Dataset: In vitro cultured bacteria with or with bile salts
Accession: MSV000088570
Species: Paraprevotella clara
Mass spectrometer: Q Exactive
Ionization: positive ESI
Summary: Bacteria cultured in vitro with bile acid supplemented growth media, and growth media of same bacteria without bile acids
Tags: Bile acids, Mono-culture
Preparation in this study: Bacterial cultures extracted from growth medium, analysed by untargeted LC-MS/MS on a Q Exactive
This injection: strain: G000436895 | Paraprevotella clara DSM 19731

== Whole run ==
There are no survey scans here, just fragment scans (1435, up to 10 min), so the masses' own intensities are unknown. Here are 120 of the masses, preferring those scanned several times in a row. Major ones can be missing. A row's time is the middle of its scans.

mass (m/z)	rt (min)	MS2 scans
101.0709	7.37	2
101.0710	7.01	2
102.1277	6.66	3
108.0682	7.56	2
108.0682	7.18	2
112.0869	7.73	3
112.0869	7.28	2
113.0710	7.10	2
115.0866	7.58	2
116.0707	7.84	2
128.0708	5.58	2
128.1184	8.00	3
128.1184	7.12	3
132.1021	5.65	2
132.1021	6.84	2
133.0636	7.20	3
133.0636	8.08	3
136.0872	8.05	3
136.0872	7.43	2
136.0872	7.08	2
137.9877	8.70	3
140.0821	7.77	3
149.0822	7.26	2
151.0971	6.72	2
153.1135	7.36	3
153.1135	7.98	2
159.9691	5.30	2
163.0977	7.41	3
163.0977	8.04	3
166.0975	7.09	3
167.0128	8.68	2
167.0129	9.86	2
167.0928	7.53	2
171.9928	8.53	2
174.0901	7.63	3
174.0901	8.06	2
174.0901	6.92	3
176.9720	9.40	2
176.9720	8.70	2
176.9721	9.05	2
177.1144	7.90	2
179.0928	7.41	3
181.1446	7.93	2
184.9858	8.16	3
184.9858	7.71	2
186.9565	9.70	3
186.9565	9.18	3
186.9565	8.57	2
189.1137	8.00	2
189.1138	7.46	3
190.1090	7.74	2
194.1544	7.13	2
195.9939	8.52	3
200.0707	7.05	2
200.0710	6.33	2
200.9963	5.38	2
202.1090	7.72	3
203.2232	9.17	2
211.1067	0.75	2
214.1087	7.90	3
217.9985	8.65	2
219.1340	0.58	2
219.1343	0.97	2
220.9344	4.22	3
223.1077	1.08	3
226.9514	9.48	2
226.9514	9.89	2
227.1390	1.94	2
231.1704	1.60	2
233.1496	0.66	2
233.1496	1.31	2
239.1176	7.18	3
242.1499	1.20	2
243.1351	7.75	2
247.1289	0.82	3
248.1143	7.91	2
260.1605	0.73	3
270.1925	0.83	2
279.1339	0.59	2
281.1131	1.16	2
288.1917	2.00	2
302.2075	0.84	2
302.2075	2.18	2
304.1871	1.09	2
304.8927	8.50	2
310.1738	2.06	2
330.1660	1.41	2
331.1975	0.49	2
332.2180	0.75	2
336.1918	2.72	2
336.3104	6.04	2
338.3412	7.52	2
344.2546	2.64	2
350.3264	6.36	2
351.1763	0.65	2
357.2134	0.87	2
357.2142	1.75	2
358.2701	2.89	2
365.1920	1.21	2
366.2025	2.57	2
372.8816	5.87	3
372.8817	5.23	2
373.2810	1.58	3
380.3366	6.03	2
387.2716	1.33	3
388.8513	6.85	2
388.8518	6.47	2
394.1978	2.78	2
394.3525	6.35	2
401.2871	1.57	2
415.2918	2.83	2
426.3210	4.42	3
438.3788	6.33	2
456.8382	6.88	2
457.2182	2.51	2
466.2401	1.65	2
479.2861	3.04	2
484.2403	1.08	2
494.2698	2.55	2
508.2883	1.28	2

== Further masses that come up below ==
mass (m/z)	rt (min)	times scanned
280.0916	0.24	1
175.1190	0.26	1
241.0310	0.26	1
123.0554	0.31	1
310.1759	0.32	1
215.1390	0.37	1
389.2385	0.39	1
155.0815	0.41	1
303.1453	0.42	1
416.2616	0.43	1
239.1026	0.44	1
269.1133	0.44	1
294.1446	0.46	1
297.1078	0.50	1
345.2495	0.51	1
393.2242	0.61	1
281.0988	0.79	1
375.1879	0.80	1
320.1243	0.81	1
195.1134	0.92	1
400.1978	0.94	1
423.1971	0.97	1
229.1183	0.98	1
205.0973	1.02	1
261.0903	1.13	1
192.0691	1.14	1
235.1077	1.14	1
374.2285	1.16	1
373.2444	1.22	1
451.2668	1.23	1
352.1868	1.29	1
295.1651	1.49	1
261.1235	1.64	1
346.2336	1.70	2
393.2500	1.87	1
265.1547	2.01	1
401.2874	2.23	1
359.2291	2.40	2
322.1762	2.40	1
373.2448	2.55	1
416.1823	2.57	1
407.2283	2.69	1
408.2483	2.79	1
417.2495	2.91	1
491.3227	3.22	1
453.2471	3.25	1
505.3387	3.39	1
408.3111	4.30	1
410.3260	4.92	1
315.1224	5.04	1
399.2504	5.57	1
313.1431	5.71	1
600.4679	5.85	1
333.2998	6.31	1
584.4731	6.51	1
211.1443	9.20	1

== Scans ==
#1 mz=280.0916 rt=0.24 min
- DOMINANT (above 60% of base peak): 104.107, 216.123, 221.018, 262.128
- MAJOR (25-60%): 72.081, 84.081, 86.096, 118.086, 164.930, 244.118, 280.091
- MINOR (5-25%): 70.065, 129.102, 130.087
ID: [M+Na]+ of C8H20NO6P; best candidate, uncertain: Glycero-3-phosphocholine, C[N+](C)(C)CCOP(=O)([O-])OCC(O)CO.
Ranked candidates for C8H20NO6P [M+Na]+:
- 0.58 Glycero-3-phosphocholine, C[N+](C)(C)CCOP(=O)([O-])OCC(O)CO
- 0.05 beta-glycerylphosphocholine, C[N+](C)(C)CCOP(=O)([O-])OC(CO)CO
- 0.37 not listed
Peak assignments:
- 70.065 C4H8N+
- 72.081 C4H10N+
- 84.081 C5H10N+
- 86.096 C5H12N+
- 104.107 C5H14NO+
- 118.086 C5H12NO2+
- 130.087 C6H12NO2+
- 221.018 C5H11NaO6P+ (C3H9N lost)
- 280.091 precursor

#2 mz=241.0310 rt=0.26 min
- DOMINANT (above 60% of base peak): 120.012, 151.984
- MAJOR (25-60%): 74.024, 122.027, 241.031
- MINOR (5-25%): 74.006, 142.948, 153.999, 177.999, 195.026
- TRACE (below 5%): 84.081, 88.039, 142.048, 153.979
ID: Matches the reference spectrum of Cystine. Formula C6H12N2O4S2, ion [M+H]+, structure NC(CSSCC(N)C(=O)O)C(=O)O. Compound class: Carboxylic acids and derivatives.
Peak assignments:
- 74.006 C2H4NS+
- 74.024 C2H4NO2+
- 88.039 C3H6NO2+
- 120.012 C3H6NO2S+
- 122.027 C3H8NO2S+
- 151.984 C3H6NO2S2+ (C3H7NO2 lost)
- 153.999 C3H8NO2S2+ (C3H5NO2 lost)
- 177.999 C5H8NO2S2+ (CH5NO2 lost)
- 195.026 C5H11N2O2S2+ (CH2O2 lost)
- 241.031 precursor

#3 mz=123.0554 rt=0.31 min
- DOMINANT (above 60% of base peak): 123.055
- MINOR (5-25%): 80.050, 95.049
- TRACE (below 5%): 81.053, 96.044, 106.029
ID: [M+H]+ of C6H6N2O: Nicotinamide, NC(=O)c1cccnc1. Class: Pyridines and derivatives.
Ranked candidates for C6H6N2O [M+H]+:
- 0.93 Nicotinamide, NC(=O)c1cccnc1
- 0.07 not listed
Peak assignments:
- 80.050 C5H6N+ (HNCO lost)
- 96.044 C5H6NO+ (HCN lost)
- 106.029 C6H4NO+ (NH3 lost)
- 123.055 precursor

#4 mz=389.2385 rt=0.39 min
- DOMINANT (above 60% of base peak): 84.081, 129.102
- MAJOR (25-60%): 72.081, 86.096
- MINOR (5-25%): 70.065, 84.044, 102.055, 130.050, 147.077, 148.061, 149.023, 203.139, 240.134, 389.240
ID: Tentatively glutamylleucyllysine, CC(C)CC(NC(=O)C(N)CCC(=O)O)C(=O)NC(CCCCN)C(=O)O or a related isomer (C17H32N4O6, [M+H]+). Class: Polypeptides.
Ranked candidates for C17H32N4O6 [M+H]+:
- 0.21 glutamylleucyllysine, CC(C)CC(NC(=O)C(N)CCC(=O)O)C(=O)NC(CCCCN)C(=O)O
- 0.09 leucylglutamyllysine, CC(C)CC(N)C(=O)NC(CCC(=O)O)C(=O)NC(CCCCN)C(=O)O
- 0.06 glutamylisoleucyllysine, CCC(C)C(NC(=O)C(N)CCC(=O)O)C(=O)NC(CCCCN)C(=O)O
- 0.04 IEK, CCC(C)C(N)C(=O)NC(CCC(=O)O)C(=O)NC(CCCCN)C(=O)O
- 0.60 not listed
Peak assignments:
- 70.065 C4H8N+
- 72.081 C4H10N+
- 84.044 C4H6NO+
- 84.081 C5H10N+
- 86.096 C5H12N+
- 102.055 C4H8NO2+
- 129.102 C6H13N2O+
- 130.050 C5H8NO3+
- 147.077 C5H11N2O3+
- 148.061 C5H10NO4+
- 149.023 C8H5O3+
- 203.139 C9H19N2O3+
- 240.134 C11H18N3O3+
- 389.240 precursor

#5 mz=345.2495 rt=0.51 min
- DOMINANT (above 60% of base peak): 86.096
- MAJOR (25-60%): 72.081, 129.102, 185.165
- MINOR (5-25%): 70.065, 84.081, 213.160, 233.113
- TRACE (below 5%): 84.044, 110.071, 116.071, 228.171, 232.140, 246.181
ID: Tentatively Lys-Val-Val, CC(C)C(NC(=O)C(NC(=O)C(N)CCCCN)C(C)C)C(=O)O or a related isomer (C16H32N4O4, [M+H]+). Class: Polypeptides.
Ranked candidates for C16H32N4O4 [M+H]+:
- 0.44 Lys-Val-Val, CC(C)C(NC(=O)C(NC(=O)C(N)CCCCN)C(C)C)C(=O)O
- 0.56 not listed
Peak assignments:
- 70.065 C4H8N+
- 72.081 C4H10N+
- 84.081 C5H10N+
- 86.096 C5H12N+
- 129.102 C6H13N2O+
- 185.165 C10H21N2O+
- 213.160 C11H21N2O2+

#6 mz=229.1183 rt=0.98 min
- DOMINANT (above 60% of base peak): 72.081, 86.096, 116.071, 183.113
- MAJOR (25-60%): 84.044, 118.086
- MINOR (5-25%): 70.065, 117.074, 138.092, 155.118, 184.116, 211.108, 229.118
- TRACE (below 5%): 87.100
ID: [M+H]+, C10H16N2O4, CC(C)C(NC(=O)C1CCC(=O)N1)C(=O)O, Pyroglutamylvaline [level 2].
Peak assignments:
- 70.065 C4H8N+ pyrrolinium (proline/pyrrolidine immonium)
- 72.081 C4H10N+ valine immonium
- 84.044 C4H6NO+
- 86.096 C5H12N+
- 116.071 C5H10NO2+
- 118.086 C5H12NO2+
- 138.092 C8H12NO+ (C2H5NO3 lost)
- 155.118 C8H15N2O+ (C2H2O3 lost)
- 183.113 C9H15N2O2+ (CH2O2 lost)
- 211.108 C10H15N2O3+ (H2O lost)
- 229.118 precursor

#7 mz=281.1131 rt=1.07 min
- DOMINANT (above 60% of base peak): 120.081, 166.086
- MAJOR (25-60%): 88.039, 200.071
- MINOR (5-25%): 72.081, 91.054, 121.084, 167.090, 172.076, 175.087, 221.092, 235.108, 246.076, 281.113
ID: Neutral formula C13H16N2O5 ([M+H]+); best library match Asp-Phe, SMILES c1cccc(CC(NC(=O)C(N)CC(=O)O)C(=O)O)c1.
Peak assignments:
- 88.039 C3H6NO2+
- 91.054 C7H7+ benzyl/tropylium
- 120.081 C8H10N+ phenylalanine immonium
- 166.086 C9H12NO2+
- 172.076 C11H10NO+
- 175.087 C10H11N2O+
- 200.071 C12H10NO2+
- 221.092 C11H13N2O3+ (C2H4O2 lost)
- 235.108 C12H15N2O3+ (CH2O2 lost)
- 246.076 C13H12NO4+ (H2O + NH3 lost)
- 281.113 precursor

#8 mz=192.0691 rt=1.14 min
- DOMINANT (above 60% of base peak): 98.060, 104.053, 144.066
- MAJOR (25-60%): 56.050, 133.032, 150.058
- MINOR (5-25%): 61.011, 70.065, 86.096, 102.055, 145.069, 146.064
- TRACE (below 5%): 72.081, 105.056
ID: Neutral formula C7H13NO3S ([M+H]+); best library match N-acetyl-dl-methionine, SMILES CSCCC(NC(C)=O)C(=O)O. Ambiguous: CCCC(=O)NC(CS)C(=O)O fits too.
Peak assignments:
- 56.050 C3H6N+
- 61.011 C2H5S+
- 98.060 C5H8NO+ (C2H6O2S lost)
- 102.055 C4H8NO2+ (C3H6OS lost)
- 104.053 C4H10NS+ (C3H4O3 lost)
- 133.032 C5H9O2S+ (C2H5NO lost)
- 144.066 C6H10NO3+ (CH4S lost)
- 146.064 C6H12NOS+ (CH2O2 lost)
- 150.058 C5H12NO2S+ (C2H2O lost)

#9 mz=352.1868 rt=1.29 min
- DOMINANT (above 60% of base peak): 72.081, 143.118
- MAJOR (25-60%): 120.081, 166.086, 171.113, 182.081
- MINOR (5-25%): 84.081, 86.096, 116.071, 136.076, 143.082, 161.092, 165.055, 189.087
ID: Tentatively Ala-Val-Tyr, CC(N)C(=O)NC(C(=O)NC(Cc1ccc(O)cc1)C(=O)O)C(C)C or a related isomer (C17H25N3O5, [M+H]+). Class: Polypeptides.
Peak assignments:
- 72.081 C4H10N+
- 84.081 C5H10N+
- 86.096 C5H12N+
- 116.071 C5H10NO2+
- 120.081 C8H10N+
- 136.076 C8H10NO+
- 143.082 C6H11N2O2+
- 143.118 C7H15N2O+
- 161.092 C6H13N2O3+
- 165.055 C9H9O3+
- 166.086 C9H12NO2+
- 171.113 C8H15N2O2+
- 182.081 C9H12NO3+
- 189.087 C7H13N2O4+

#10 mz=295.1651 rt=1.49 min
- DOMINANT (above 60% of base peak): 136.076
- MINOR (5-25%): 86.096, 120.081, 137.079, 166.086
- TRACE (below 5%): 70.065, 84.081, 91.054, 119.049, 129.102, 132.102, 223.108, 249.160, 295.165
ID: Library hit: H-Tyr-Leu-OH; C15H22N2O4; [M+H]+; CC(C)CC(NC(=O)C(N)Cc1ccc(O)cc1)C(=O)O. A positional isomer or stereoisomer could give the same spectrum. Compound class: Organic acids and derivatives > Carboxylic acids and derivatives.
Peak assignments:
- 70.065 C4H8N+
- 84.081 C5H10N+
- 86.096 C5H12N+
- 91.054 C7H7+
- 119.049 C8H7O+
- 120.081 C8H10N+
- 129.102 C6H13N2O+
- 132.102 C6H14NO2+
- 136.076 C8H10NO+
- 166.086 C9H12NO2+
- 249.160 C14H21N2O2+ (CH2O2 lost)
- 295.165 precursor

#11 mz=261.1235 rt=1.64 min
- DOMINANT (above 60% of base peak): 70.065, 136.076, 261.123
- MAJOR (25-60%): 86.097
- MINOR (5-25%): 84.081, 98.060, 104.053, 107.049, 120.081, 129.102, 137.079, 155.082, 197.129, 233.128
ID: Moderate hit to cyclo(tyrosyl-prolyl), C1CC2C(=O)NC(Cc3ccc(O)cc3)C(=O)N2C1; C14H16N2O3 as [M+H]+. The formula is firmer than the structure. Compound class: Organic acids and derivatives / Carboxylic acids and derivatives.
Peak assignments:
- 70.065 C4H8N+
- 98.060 C5H8NO+
- 107.049 C7H7O+
- 136.076 C8H10NO+
- 155.082 C7H11N2O2+
- 233.128 C13H17N2O2+ (CO lost)
- 261.123 precursor

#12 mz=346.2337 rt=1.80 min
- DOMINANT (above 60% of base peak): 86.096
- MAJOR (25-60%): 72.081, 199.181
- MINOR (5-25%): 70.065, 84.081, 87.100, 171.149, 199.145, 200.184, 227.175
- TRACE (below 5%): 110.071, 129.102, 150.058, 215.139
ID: Tentatively Leu-Leu-Thr, CC(C)CC(N)C(=O)NC(CC(C)C)C(=O)NC(C(=O)O)C(C)O or a related isomer (C16H31N3O5, [M+H]+).
Peak assignments:
- 70.065 C4H8N+
- 72.081 C4H10N+
- 84.081 C5H10N+
- 86.096 C5H12N+
- 129.102 C6H13N2O+
- 171.149 C9H19N2O+
- 199.145 C10H19N2O2+
- 199.181 C11H23N2O+
- 227.175 C12H23N2O2+

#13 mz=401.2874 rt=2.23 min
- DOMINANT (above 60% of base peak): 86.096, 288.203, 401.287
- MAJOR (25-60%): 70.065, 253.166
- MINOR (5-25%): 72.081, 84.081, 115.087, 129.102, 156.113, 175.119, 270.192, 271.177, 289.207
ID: Tentatively Ile-Arg-Leu, CCC(C)C(N)C(=O)NC(CCCN=C(N)N)C(=O)NC(CC(C)C)C(=O)O or a related isomer (C18H36N6O4, [M+H]+).
Peak assignments:
- 70.065 C4H8N+
- 72.081 C4H10N+
- 84.081 C5H10N+
- 86.096 C5H12N+
- 115.087 C5H11N2O+
- 129.102 C6H13N2O+
- 156.113 C7H14N3O+
- 175.119 C6H15N4O2+
- 253.166 C12H21N4O2+
- 270.192 C12H24N5O2+
- 271.177 C12H23N4O3+
- 288.203 C12H26N5O3+
- 401.287 precursor

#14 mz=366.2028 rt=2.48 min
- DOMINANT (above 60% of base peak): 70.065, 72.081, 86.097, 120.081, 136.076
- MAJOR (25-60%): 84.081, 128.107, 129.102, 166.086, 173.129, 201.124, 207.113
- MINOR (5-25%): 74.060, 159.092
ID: Tentatively Ser-Ile-Phe, CCC(C)C(NC(=O)C(N)CO)C(=O)NC(Cc1ccccc1)C(=O)O or a related isomer (C18H27N3O5, [M+H]+). Class: Polypeptides.
Peak assignments:
- 70.065 C4H8N+
- 72.081 C4H10N+
- 74.060 C3H8NO+
- 84.081 C5H10N+
- 86.097 C5H12N+
- 120.081 C8H10N+
- 128.107 C7H14NO+
- 129.102 C6H13N2O+
- 136.076 C8H10NO+
- 159.092 C10H11N2+
- 166.086 C9H12NO2+
- 173.129 C8H17N2O2+
- 201.124 C9H17N2O3+
- 207.113 C11H15N2O2+

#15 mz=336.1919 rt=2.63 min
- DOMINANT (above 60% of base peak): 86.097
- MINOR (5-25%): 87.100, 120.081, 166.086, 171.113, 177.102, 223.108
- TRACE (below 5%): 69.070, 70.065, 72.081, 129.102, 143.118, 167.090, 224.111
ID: Tentatively Ile-Gly-Phe, CCC(C)C(N)C(=O)NCC(=O)NC(Cc1ccccc1)C(=O)O or a related isomer (C17H25N3O4, [M+H]+). Class: Polypeptides.
Peak assignments:
- 69.070 C5H9+
- 86.097 C5H12N+
- 120.081 C8H10N+
- 143.118 C7H15N2O+
- 166.086 C9H12NO2+
- 171.113 C8H15N2O2+
- 177.102 C10H13N2O+
- 223.108 C11H15N2O3+

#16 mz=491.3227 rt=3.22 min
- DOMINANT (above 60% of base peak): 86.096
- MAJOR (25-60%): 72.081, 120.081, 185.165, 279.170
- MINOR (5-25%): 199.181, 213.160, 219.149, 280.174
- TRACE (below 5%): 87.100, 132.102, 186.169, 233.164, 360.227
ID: Tentatively CC(C)CC(N)C(=O)NC(CC(C)C)C(=O)NC(C(=O)NC(Cc1ccccc1)C(=O)O)C(C)C or a related isomer (C26H42N4O5, [M+H]+).
Peak assignments:
- 72.081 C4H10N+
- 86.096 C5H12N+
- 120.081 C8H10N+
- 132.102 C6H14NO2+
- 185.165 C10H21N2O+
- 199.181 C11H23N2O+
- 213.160 C11H21N2O2+
- 219.149 C13H19N2O+
- 233.164 C14H21N2O+
- 279.170 C15H23N2O3+

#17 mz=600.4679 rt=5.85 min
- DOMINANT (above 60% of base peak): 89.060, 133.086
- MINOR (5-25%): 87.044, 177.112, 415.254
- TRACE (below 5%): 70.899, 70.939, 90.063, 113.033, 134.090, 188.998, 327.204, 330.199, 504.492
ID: Likely Polidocanol, CCCCCCCCCCCCOCCOCCOCCOCCOCCOCCOCCOCCOCCO or a close isomer (C30H62O10, [M+NH4]+).
Peak assignments:
- 87.044 C4H7O2+
- 89.060 C4H9O2+
- 133.086 C6H13O3+
- 177.112 C8H17O4+
- 415.254 C18H39O10+

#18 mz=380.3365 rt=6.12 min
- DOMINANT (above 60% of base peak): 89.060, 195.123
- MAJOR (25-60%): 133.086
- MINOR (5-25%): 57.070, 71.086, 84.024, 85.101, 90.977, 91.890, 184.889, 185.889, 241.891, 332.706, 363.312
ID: Likely 3,6,9,12-Tetraoxatetracosan-1-ol, CCCCCCCCCCCCOCCOCCOCCOCCO or a close isomer (C20H42O5, [M+NH4]+). Class: Organooxygen compounds.
Peak assignments:
- 57.070 C4H9+
- 71.086 C5H11+
- 85.101 C6H13+
- 195.123 C8H19O5+
- 363.312 C20H43O5+ (NH3 lost)

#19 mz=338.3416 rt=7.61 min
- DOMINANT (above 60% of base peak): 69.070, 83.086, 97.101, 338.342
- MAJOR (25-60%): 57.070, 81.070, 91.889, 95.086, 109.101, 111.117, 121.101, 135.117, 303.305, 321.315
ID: C22H43NO, seen as [M+H]+: FA 22:1 amide.
Peak assignments:
- 57.070 C4H9+
- 69.070 C5H9+
- 81.070 C6H9+
- 83.086 C6H11+
- 95.086 C7H11+
- 97.101 C7H13+
- 109.101 C8H13+
- 111.117 C8H15+
- 121.101 C9H13+
- 135.117 C10H15+
- 303.305 C22H39+ (H2O + NH3 lost)
- 321.315 C22H41O+ (NH3 lost)
- 338.342 precursor

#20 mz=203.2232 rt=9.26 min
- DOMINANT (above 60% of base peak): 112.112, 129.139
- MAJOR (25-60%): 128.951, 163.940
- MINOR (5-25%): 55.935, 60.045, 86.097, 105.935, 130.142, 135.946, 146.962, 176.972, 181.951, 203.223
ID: [M+H]+ of C10H26N4, probably Spermine, NCCCNCCCCNCCCN. Much of the strong signal is not assigned to this ion.

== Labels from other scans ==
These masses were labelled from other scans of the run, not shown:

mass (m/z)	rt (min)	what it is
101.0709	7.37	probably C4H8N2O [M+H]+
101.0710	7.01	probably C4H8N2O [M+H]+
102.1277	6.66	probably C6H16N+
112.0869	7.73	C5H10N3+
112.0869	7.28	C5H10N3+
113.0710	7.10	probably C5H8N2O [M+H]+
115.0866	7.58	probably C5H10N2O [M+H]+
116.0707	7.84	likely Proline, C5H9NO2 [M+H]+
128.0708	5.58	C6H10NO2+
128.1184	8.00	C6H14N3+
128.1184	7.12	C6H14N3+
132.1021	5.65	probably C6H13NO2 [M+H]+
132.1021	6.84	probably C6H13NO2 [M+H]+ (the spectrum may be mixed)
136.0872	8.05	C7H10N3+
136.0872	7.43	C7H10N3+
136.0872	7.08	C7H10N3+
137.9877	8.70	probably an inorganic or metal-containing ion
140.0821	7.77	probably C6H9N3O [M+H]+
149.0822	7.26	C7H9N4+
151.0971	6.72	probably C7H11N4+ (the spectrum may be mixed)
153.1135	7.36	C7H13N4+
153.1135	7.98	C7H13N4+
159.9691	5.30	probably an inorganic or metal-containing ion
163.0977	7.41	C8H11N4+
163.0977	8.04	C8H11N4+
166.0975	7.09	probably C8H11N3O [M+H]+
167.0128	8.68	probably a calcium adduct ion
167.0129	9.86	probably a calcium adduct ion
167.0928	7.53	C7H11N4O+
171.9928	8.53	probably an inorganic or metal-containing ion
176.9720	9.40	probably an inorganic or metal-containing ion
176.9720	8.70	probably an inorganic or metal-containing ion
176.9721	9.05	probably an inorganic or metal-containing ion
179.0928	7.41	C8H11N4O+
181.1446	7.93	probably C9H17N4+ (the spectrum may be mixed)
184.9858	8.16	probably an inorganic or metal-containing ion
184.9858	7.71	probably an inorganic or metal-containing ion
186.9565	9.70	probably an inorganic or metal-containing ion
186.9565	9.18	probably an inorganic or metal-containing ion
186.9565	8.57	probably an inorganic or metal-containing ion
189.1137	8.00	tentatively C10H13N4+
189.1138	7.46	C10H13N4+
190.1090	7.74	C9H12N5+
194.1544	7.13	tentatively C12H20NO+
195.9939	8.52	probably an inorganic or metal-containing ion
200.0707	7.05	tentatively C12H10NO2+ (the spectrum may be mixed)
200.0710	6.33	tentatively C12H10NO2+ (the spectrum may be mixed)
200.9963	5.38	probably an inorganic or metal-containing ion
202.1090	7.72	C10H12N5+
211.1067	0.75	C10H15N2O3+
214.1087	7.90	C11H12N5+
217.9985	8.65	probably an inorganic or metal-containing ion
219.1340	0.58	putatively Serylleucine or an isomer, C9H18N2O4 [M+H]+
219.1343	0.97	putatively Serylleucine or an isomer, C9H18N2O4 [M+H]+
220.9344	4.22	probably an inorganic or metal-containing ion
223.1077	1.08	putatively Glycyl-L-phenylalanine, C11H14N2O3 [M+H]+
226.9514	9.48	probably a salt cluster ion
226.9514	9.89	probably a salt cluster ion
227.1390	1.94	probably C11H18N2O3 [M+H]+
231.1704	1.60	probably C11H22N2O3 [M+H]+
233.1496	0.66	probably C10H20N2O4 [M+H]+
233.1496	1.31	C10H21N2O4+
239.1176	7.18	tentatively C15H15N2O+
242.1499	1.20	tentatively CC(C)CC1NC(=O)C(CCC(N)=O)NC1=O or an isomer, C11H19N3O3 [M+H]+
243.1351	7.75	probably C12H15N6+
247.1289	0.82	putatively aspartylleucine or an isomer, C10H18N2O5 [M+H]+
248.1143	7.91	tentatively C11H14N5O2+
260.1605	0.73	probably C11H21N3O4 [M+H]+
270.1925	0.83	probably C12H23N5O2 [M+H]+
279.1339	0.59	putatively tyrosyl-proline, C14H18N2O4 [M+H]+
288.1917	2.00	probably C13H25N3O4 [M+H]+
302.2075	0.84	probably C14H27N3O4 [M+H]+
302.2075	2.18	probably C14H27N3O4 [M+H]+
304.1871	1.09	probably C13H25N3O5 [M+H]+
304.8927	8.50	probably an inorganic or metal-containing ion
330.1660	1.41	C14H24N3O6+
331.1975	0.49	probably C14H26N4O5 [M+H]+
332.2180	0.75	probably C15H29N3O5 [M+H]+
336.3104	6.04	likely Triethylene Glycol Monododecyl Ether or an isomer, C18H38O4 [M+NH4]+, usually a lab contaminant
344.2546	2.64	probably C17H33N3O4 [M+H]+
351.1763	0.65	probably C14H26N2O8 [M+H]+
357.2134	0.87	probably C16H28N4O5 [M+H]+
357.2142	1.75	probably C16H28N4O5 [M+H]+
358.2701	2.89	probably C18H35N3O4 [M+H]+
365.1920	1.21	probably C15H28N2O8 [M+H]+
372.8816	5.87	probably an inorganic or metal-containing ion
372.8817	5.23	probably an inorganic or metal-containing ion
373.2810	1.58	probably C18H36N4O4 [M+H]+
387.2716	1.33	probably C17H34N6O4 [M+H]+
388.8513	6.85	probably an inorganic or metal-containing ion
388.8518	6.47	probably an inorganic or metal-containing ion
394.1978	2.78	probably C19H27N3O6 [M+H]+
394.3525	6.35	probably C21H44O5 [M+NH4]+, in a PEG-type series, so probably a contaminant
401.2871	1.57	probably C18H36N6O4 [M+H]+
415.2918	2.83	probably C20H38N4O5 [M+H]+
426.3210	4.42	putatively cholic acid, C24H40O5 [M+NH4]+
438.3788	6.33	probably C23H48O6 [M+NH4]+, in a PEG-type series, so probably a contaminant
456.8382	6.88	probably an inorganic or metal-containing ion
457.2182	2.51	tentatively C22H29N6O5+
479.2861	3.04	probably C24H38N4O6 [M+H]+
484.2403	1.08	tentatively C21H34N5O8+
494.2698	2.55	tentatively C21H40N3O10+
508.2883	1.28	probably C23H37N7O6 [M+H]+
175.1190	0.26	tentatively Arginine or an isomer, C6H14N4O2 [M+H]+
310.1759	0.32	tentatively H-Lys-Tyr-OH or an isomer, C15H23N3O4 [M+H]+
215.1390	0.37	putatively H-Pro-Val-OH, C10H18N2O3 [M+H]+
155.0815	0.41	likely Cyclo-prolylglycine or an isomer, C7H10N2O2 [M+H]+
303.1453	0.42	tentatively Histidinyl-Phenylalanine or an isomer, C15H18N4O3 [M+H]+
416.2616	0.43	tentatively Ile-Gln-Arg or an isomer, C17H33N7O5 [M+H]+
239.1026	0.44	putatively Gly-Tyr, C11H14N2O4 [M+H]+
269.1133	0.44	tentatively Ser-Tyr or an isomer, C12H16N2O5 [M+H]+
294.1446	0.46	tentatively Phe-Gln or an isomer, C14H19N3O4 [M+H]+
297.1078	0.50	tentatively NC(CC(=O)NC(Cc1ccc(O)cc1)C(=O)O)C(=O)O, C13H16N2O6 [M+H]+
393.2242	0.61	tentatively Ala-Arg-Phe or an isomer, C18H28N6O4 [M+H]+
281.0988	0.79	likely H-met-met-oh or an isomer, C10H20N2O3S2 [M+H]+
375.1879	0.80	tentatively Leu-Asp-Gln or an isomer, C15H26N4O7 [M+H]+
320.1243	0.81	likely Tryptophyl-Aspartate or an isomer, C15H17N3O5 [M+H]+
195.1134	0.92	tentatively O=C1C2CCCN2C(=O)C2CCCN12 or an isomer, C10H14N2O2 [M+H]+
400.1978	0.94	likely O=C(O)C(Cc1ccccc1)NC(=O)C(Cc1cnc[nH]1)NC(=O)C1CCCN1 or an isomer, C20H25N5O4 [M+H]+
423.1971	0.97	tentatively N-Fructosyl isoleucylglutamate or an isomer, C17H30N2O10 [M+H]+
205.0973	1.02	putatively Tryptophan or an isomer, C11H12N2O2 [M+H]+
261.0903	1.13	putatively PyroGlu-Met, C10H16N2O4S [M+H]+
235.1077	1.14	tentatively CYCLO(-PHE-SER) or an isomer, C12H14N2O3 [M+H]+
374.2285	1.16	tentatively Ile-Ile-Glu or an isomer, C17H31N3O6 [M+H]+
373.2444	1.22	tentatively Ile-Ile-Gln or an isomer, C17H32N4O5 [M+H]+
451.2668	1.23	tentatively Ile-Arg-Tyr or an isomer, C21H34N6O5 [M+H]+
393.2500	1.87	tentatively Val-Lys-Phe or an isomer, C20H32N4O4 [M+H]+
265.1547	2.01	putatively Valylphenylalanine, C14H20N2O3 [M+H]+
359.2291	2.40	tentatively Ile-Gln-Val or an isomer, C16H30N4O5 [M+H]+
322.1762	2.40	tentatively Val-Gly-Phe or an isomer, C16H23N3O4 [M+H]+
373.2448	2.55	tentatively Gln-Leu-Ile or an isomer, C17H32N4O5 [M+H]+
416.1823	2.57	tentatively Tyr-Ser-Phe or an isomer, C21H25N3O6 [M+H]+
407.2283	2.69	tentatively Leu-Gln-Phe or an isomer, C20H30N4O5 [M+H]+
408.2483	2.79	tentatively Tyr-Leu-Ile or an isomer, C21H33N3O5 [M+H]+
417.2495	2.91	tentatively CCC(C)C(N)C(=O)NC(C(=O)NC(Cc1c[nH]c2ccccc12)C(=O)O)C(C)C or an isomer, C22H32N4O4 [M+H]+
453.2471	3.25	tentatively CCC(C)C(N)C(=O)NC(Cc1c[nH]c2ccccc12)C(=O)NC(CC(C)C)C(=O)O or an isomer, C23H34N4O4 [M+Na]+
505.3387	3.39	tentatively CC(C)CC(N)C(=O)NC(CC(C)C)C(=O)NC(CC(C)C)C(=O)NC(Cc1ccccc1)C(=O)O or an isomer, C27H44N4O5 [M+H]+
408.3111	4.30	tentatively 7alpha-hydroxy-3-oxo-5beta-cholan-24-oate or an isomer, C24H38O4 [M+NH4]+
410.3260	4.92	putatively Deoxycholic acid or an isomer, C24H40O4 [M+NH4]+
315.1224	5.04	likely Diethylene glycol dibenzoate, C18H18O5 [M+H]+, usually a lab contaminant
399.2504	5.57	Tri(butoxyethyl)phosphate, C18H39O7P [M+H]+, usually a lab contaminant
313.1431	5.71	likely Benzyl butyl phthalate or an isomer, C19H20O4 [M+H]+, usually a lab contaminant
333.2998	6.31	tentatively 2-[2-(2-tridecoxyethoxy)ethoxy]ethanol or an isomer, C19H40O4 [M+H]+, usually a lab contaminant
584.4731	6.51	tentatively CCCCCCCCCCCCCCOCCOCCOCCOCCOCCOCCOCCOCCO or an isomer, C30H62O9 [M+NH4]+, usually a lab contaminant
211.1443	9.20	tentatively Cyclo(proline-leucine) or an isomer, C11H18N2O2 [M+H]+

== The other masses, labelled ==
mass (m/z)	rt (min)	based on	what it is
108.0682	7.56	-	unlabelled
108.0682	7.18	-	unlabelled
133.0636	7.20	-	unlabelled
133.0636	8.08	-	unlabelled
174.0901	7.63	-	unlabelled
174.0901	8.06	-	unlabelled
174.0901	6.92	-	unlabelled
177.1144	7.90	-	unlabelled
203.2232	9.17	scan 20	likely Spermine, C10H26N4 [M+H]+ (the spectrum may be mixed)
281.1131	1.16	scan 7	putatively Asp-Phe, C13H16N2O5 [M+H]+
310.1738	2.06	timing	probably [M+Na]+ of the molecule that gives 288.1917 (C13H25N3O4)
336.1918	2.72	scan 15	tentatively Ile-Gly-Phe or an isomer, C17H25N3O4 [M+H]+
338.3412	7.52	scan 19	putatively FA 22:1 amide, C22H43NO [M+H]+, usually a lab contaminant
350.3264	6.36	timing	probably [M+NH4]+ of the molecule that gives 333.2998 (tentatively 2-[2-(2-tridecoxyethoxy)ethoxy]ethanol or an isomer), usually a lab contaminant
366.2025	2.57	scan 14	tentatively Ser-Ile-Phe or an isomer, C18H27N3O5 [M+H]+
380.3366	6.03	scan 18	likely 3,6,9,12-Tetraoxatetracosan-1-ol or an isomer, C20H42O5 [M+NH4]+, usually a lab contaminant
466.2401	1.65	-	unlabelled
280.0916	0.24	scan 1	tentatively Glycero-3-phosphocholine, C8H20NO6P [M+Na]+
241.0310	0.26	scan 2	putatively Cystine, C6H12N2O4S2 [M+H]+
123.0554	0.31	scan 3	Nicotinamide, C6H6N2O [M+H]+
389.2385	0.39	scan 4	tentatively glutamylleucyllysine or an isomer, C17H32N4O6 [M+H]+
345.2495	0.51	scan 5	tentatively Lys-Val-Val or an isomer, C16H32N4O4 [M+H]+
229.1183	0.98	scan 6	putatively Pyroglutamylvaline, C10H16N2O4 [M+H]+
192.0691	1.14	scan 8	putatively N-acetyl-dl-methionine or an isomer, C7H13NO3S [M+H]+
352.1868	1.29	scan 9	tentatively Ala-Val-Tyr or an isomer, C17H25N3O5 [M+H]+
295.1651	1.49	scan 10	putatively H-Tyr-Leu-OH or an isomer, C15H22N2O4 [M+H]+
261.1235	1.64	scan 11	tentatively cyclo(tyrosyl-prolyl) or an isomer, C14H16N2O3 [M+H]+
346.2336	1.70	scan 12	tentatively Leu-Leu-Thr or an isomer, C16H31N3O5 [M+H]+
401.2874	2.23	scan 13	tentatively Ile-Arg-Leu or an isomer, C18H36N6O4 [M+H]+
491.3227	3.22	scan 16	tentatively CC(C)CC(N)C(=O)NC(CC(C)C)C(=O)NC(C(=O)NC(Cc1ccccc1)C(=O)O)C(C)C or an isomer, C26H42N4O5 [M+H]+
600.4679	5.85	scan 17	likely Polidocanol or an isomer, C30H62O10 [M+NH4]+, usually a lab contaminant

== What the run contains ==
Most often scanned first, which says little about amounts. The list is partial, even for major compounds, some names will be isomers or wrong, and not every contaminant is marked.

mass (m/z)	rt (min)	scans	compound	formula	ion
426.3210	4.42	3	putatively cholic acid	C24H40O5	[M+NH4]+
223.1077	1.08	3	putatively Glycyl-L-phenylalanine	C11H14N2O3	[M+H]+
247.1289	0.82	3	putatively aspartylleucine or an isomer	C10H18N2O5	[M+H]+
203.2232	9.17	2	likely Spermine (the spectrum may be mixed)	C10H26N4	[M+H]+
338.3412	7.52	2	putatively FA 22:1 amide, usually a lab contaminant	C22H43NO	[M+H]+
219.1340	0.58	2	putatively Serylleucine or an isomer	C9H18N2O4	[M+H]+
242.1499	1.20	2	tentatively CC(C)CC1NC(=O)C(CCC(N)=O)NC1=O or an isomer	C11H19N3O3	[M+H]+
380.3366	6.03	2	likely 3,6,9,12-Tetraoxatetracosan-1-ol or an isomer, usually a lab contaminant	C20H42O5	[M+NH4]+
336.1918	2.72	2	tentatively Ile-Gly-Phe or an isomer	C17H25N3O4	[M+H]+
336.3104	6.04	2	likely Triethylene Glycol Monododecyl Ether or an isomer, usually a lab contaminant	C18H38O4	[M+NH4]+
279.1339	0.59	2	putatively tyrosyl-proline	C14H18N2O4	[M+H]+
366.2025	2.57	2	tentatively Ser-Ile-Phe or an isomer	C18H27N3O5	[M+H]+
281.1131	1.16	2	putatively Asp-Phe	C13H16N2O5	[M+H]+
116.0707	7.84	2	likely Proline	C5H9NO2	[M+H]+
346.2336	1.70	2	tentatively Leu-Leu-Thr or an isomer	C16H31N3O5	[M+H]+
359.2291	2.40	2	tentatively Ile-Gln-Val or an isomer	C16H30N4O5	[M+H]+
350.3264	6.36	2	tentatively 2-[2-(2-tridecoxyethoxy)ethoxy]ethanol or an isomer, usually a lab contaminant	C19H40O4	probably [M+NH4]+
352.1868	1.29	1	tentatively Ala-Val-Tyr or an isomer	C17H25N3O5	[M+H]+
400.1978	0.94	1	likely O=C(O)C(Cc1ccccc1)NC(=O)C(Cc1cnc[nH]1)NC(=O)C1CCCN1 or an isomer	C20H25N5O4	[M+H]+
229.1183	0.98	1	putatively Pyroglutamylvaline	C10H16N2O4	[M+H]+
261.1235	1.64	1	tentatively cyclo(tyrosyl-prolyl) or an isomer	C14H16N2O3	[M+H]+
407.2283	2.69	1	tentatively Leu-Gln-Phe or an isomer	C20H30N4O5	[M+H]+
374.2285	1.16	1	tentatively Ile-Ile-Glu or an isomer	C17H31N3O6	[M+H]+
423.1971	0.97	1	tentatively N-Fructosyl isoleucylglutamate or an isomer	C17H30N2O10	[M+H]+
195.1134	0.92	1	tentatively O=C1C2CCCN2C(=O)C2CCCN12 or an isomer	C10H14N2O2	[M+H]+
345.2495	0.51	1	tentatively Lys-Val-Val or an isomer	C16H32N4O4	[M+H]+
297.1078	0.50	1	tentatively NC(CC(=O)NC(Cc1ccc(O)cc1)C(=O)O)C(=O)O	C13H16N2O6	[M+H]+
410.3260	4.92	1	putatively Deoxycholic acid or an isomer	C24H40O4	[M+NH4]+
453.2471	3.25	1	tentatively CCC(C)C(N)C(=O)NC(Cc1c[nH]c2ccccc12)C(=O)NC(CC(C)C)C(=O)O or an isomer	C23H34N4O4	[M+Na]+
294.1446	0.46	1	tentatively Phe-Gln or an isomer	C14H19N3O4	[M+H]+
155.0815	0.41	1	likely Cyclo-prolylglycine or an isomer	C7H10N2O2	[M+H]+
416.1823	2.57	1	tentatively Tyr-Ser-Phe or an isomer	C21H25N3O6	[M+H]+
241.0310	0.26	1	putatively Cystine	C6H12N2O4S2	[M+H]+
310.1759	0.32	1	tentatively H-Lys-Tyr-OH or an isomer	C15H23N3O4	[M+H]+
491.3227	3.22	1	tentatively CC(C)CC(N)C(=O)NC(CC(C)C)C(=O)NC(C(=O)NC(Cc1ccccc1)C(=O)O)C(C)C or an isomer	C26H42N4O5	[M+H]+
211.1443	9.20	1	tentatively Cyclo(proline-leucine) or an isomer	C11H18N2O2	[M+H]+
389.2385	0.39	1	tentatively glutamylleucyllysine or an isomer	C17H32N4O6	[M+H]+
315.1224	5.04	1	likely Diethylene glycol dibenzoate, usually a lab contaminant	C18H18O5	[M+H]+
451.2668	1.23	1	tentatively Ile-Arg-Tyr or an isomer	C21H34N6O5	[M+H]+
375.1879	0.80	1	tentatively Leu-Asp-Gln or an isomer	C15H26N4O7	[M+H]+
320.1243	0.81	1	likely Tryptophyl-Aspartate or an isomer	C15H17N3O5	[M+H]+
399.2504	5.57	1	Tri(butoxyethyl)phosphate, usually a lab contaminant	C18H39O7P	[M+H]+
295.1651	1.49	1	putatively H-Tyr-Leu-OH or an isomer	C15H22N2O4	[M+H]+
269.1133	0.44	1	tentatively Ser-Tyr or an isomer	C12H16N2O5	[M+H]+
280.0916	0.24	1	tentatively Glycero-3-phosphocholine	C8H20NO6P	[M+Na]+
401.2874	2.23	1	tentatively Ile-Arg-Leu or an isomer	C18H36N6O4	[M+H]+
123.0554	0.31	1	Nicotinamide	C6H6N2O	[M+H]+
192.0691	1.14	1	putatively N-acetyl-dl-methionine or an isomer	C7H13NO3S	[M+H]+
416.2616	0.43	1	tentatively Ile-Gln-Arg or an isomer	C17H33N7O5	[M+H]+
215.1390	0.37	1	putatively H-Pro-Val-OH	C10H18N2O3	[M+H]+
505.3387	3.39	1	tentatively CC(C)CC(N)C(=O)NC(CC(C)C)C(=O)NC(CC(C)C)C(=O)NC(Cc1ccccc1)C(=O)O or an isomer	C27H44N4O5	[M+H]+
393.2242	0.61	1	tentatively Ala-Arg-Phe or an isomer	C18H28N6O4	[M+H]+
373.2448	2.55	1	tentatively Gln-Leu-Ile or an isomer	C17H32N4O5	[M+H]+
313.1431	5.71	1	likely Benzyl butyl phthalate or an isomer, usually a lab contaminant	C19H20O4	[M+H]+
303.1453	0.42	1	tentatively Histidinyl-Phenylalanine or an isomer	C15H18N4O3	[M+H]+
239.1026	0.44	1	putatively Gly-Tyr	C11H14N2O4	[M+H]+
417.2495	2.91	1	tentatively CCC(C)C(N)C(=O)NC(C(=O)NC(Cc1c[nH]c2ccccc12)C(=O)O)C(C)C or an isomer	C22H32N4O4	[M+H]+
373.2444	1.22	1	tentatively Ile-Ile-Gln or an isomer	C17H32N4O5	[M+H]+
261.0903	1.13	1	putatively PyroGlu-Met	C10H16N2O4S	[M+H]+
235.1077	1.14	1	tentatively CYCLO(-PHE-SER) or an isomer	C12H14N2O3	[M+H]+
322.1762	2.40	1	tentatively Val-Gly-Phe or an isomer	C16H23N3O4	[M+H]+
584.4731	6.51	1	tentatively CCCCCCCCCCCCCCOCCOCCOCCOCCOCCOCCOCCOCCO or an isomer, usually a lab contaminant	C30H62O9	[M+NH4]+
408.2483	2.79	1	tentatively Tyr-Leu-Ile or an isomer	C21H33N3O5	[M+H]+
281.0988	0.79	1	likely H-met-met-oh or an isomer	C10H20N2O3S2	[M+H]+
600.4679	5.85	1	likely Polidocanol or an isomer, usually a lab contaminant	C30H62O10	[M+NH4]+
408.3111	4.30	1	tentatively 7alpha-hydroxy-3-oxo-5beta-cholan-24-oate or an isomer	C24H38O4	[M+NH4]+
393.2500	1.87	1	tentatively Val-Lys-Phe or an isomer	C20H32N4O4	[M+H]+
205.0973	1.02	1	putatively Tryptophan or an isomer	C11H12N2O2	[M+H]+
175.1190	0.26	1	tentatively Arginine or an isomer	C6H14N4O2	[M+H]+
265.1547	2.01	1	putatively Valylphenylalanine	C14H20N2O3	[M+H]+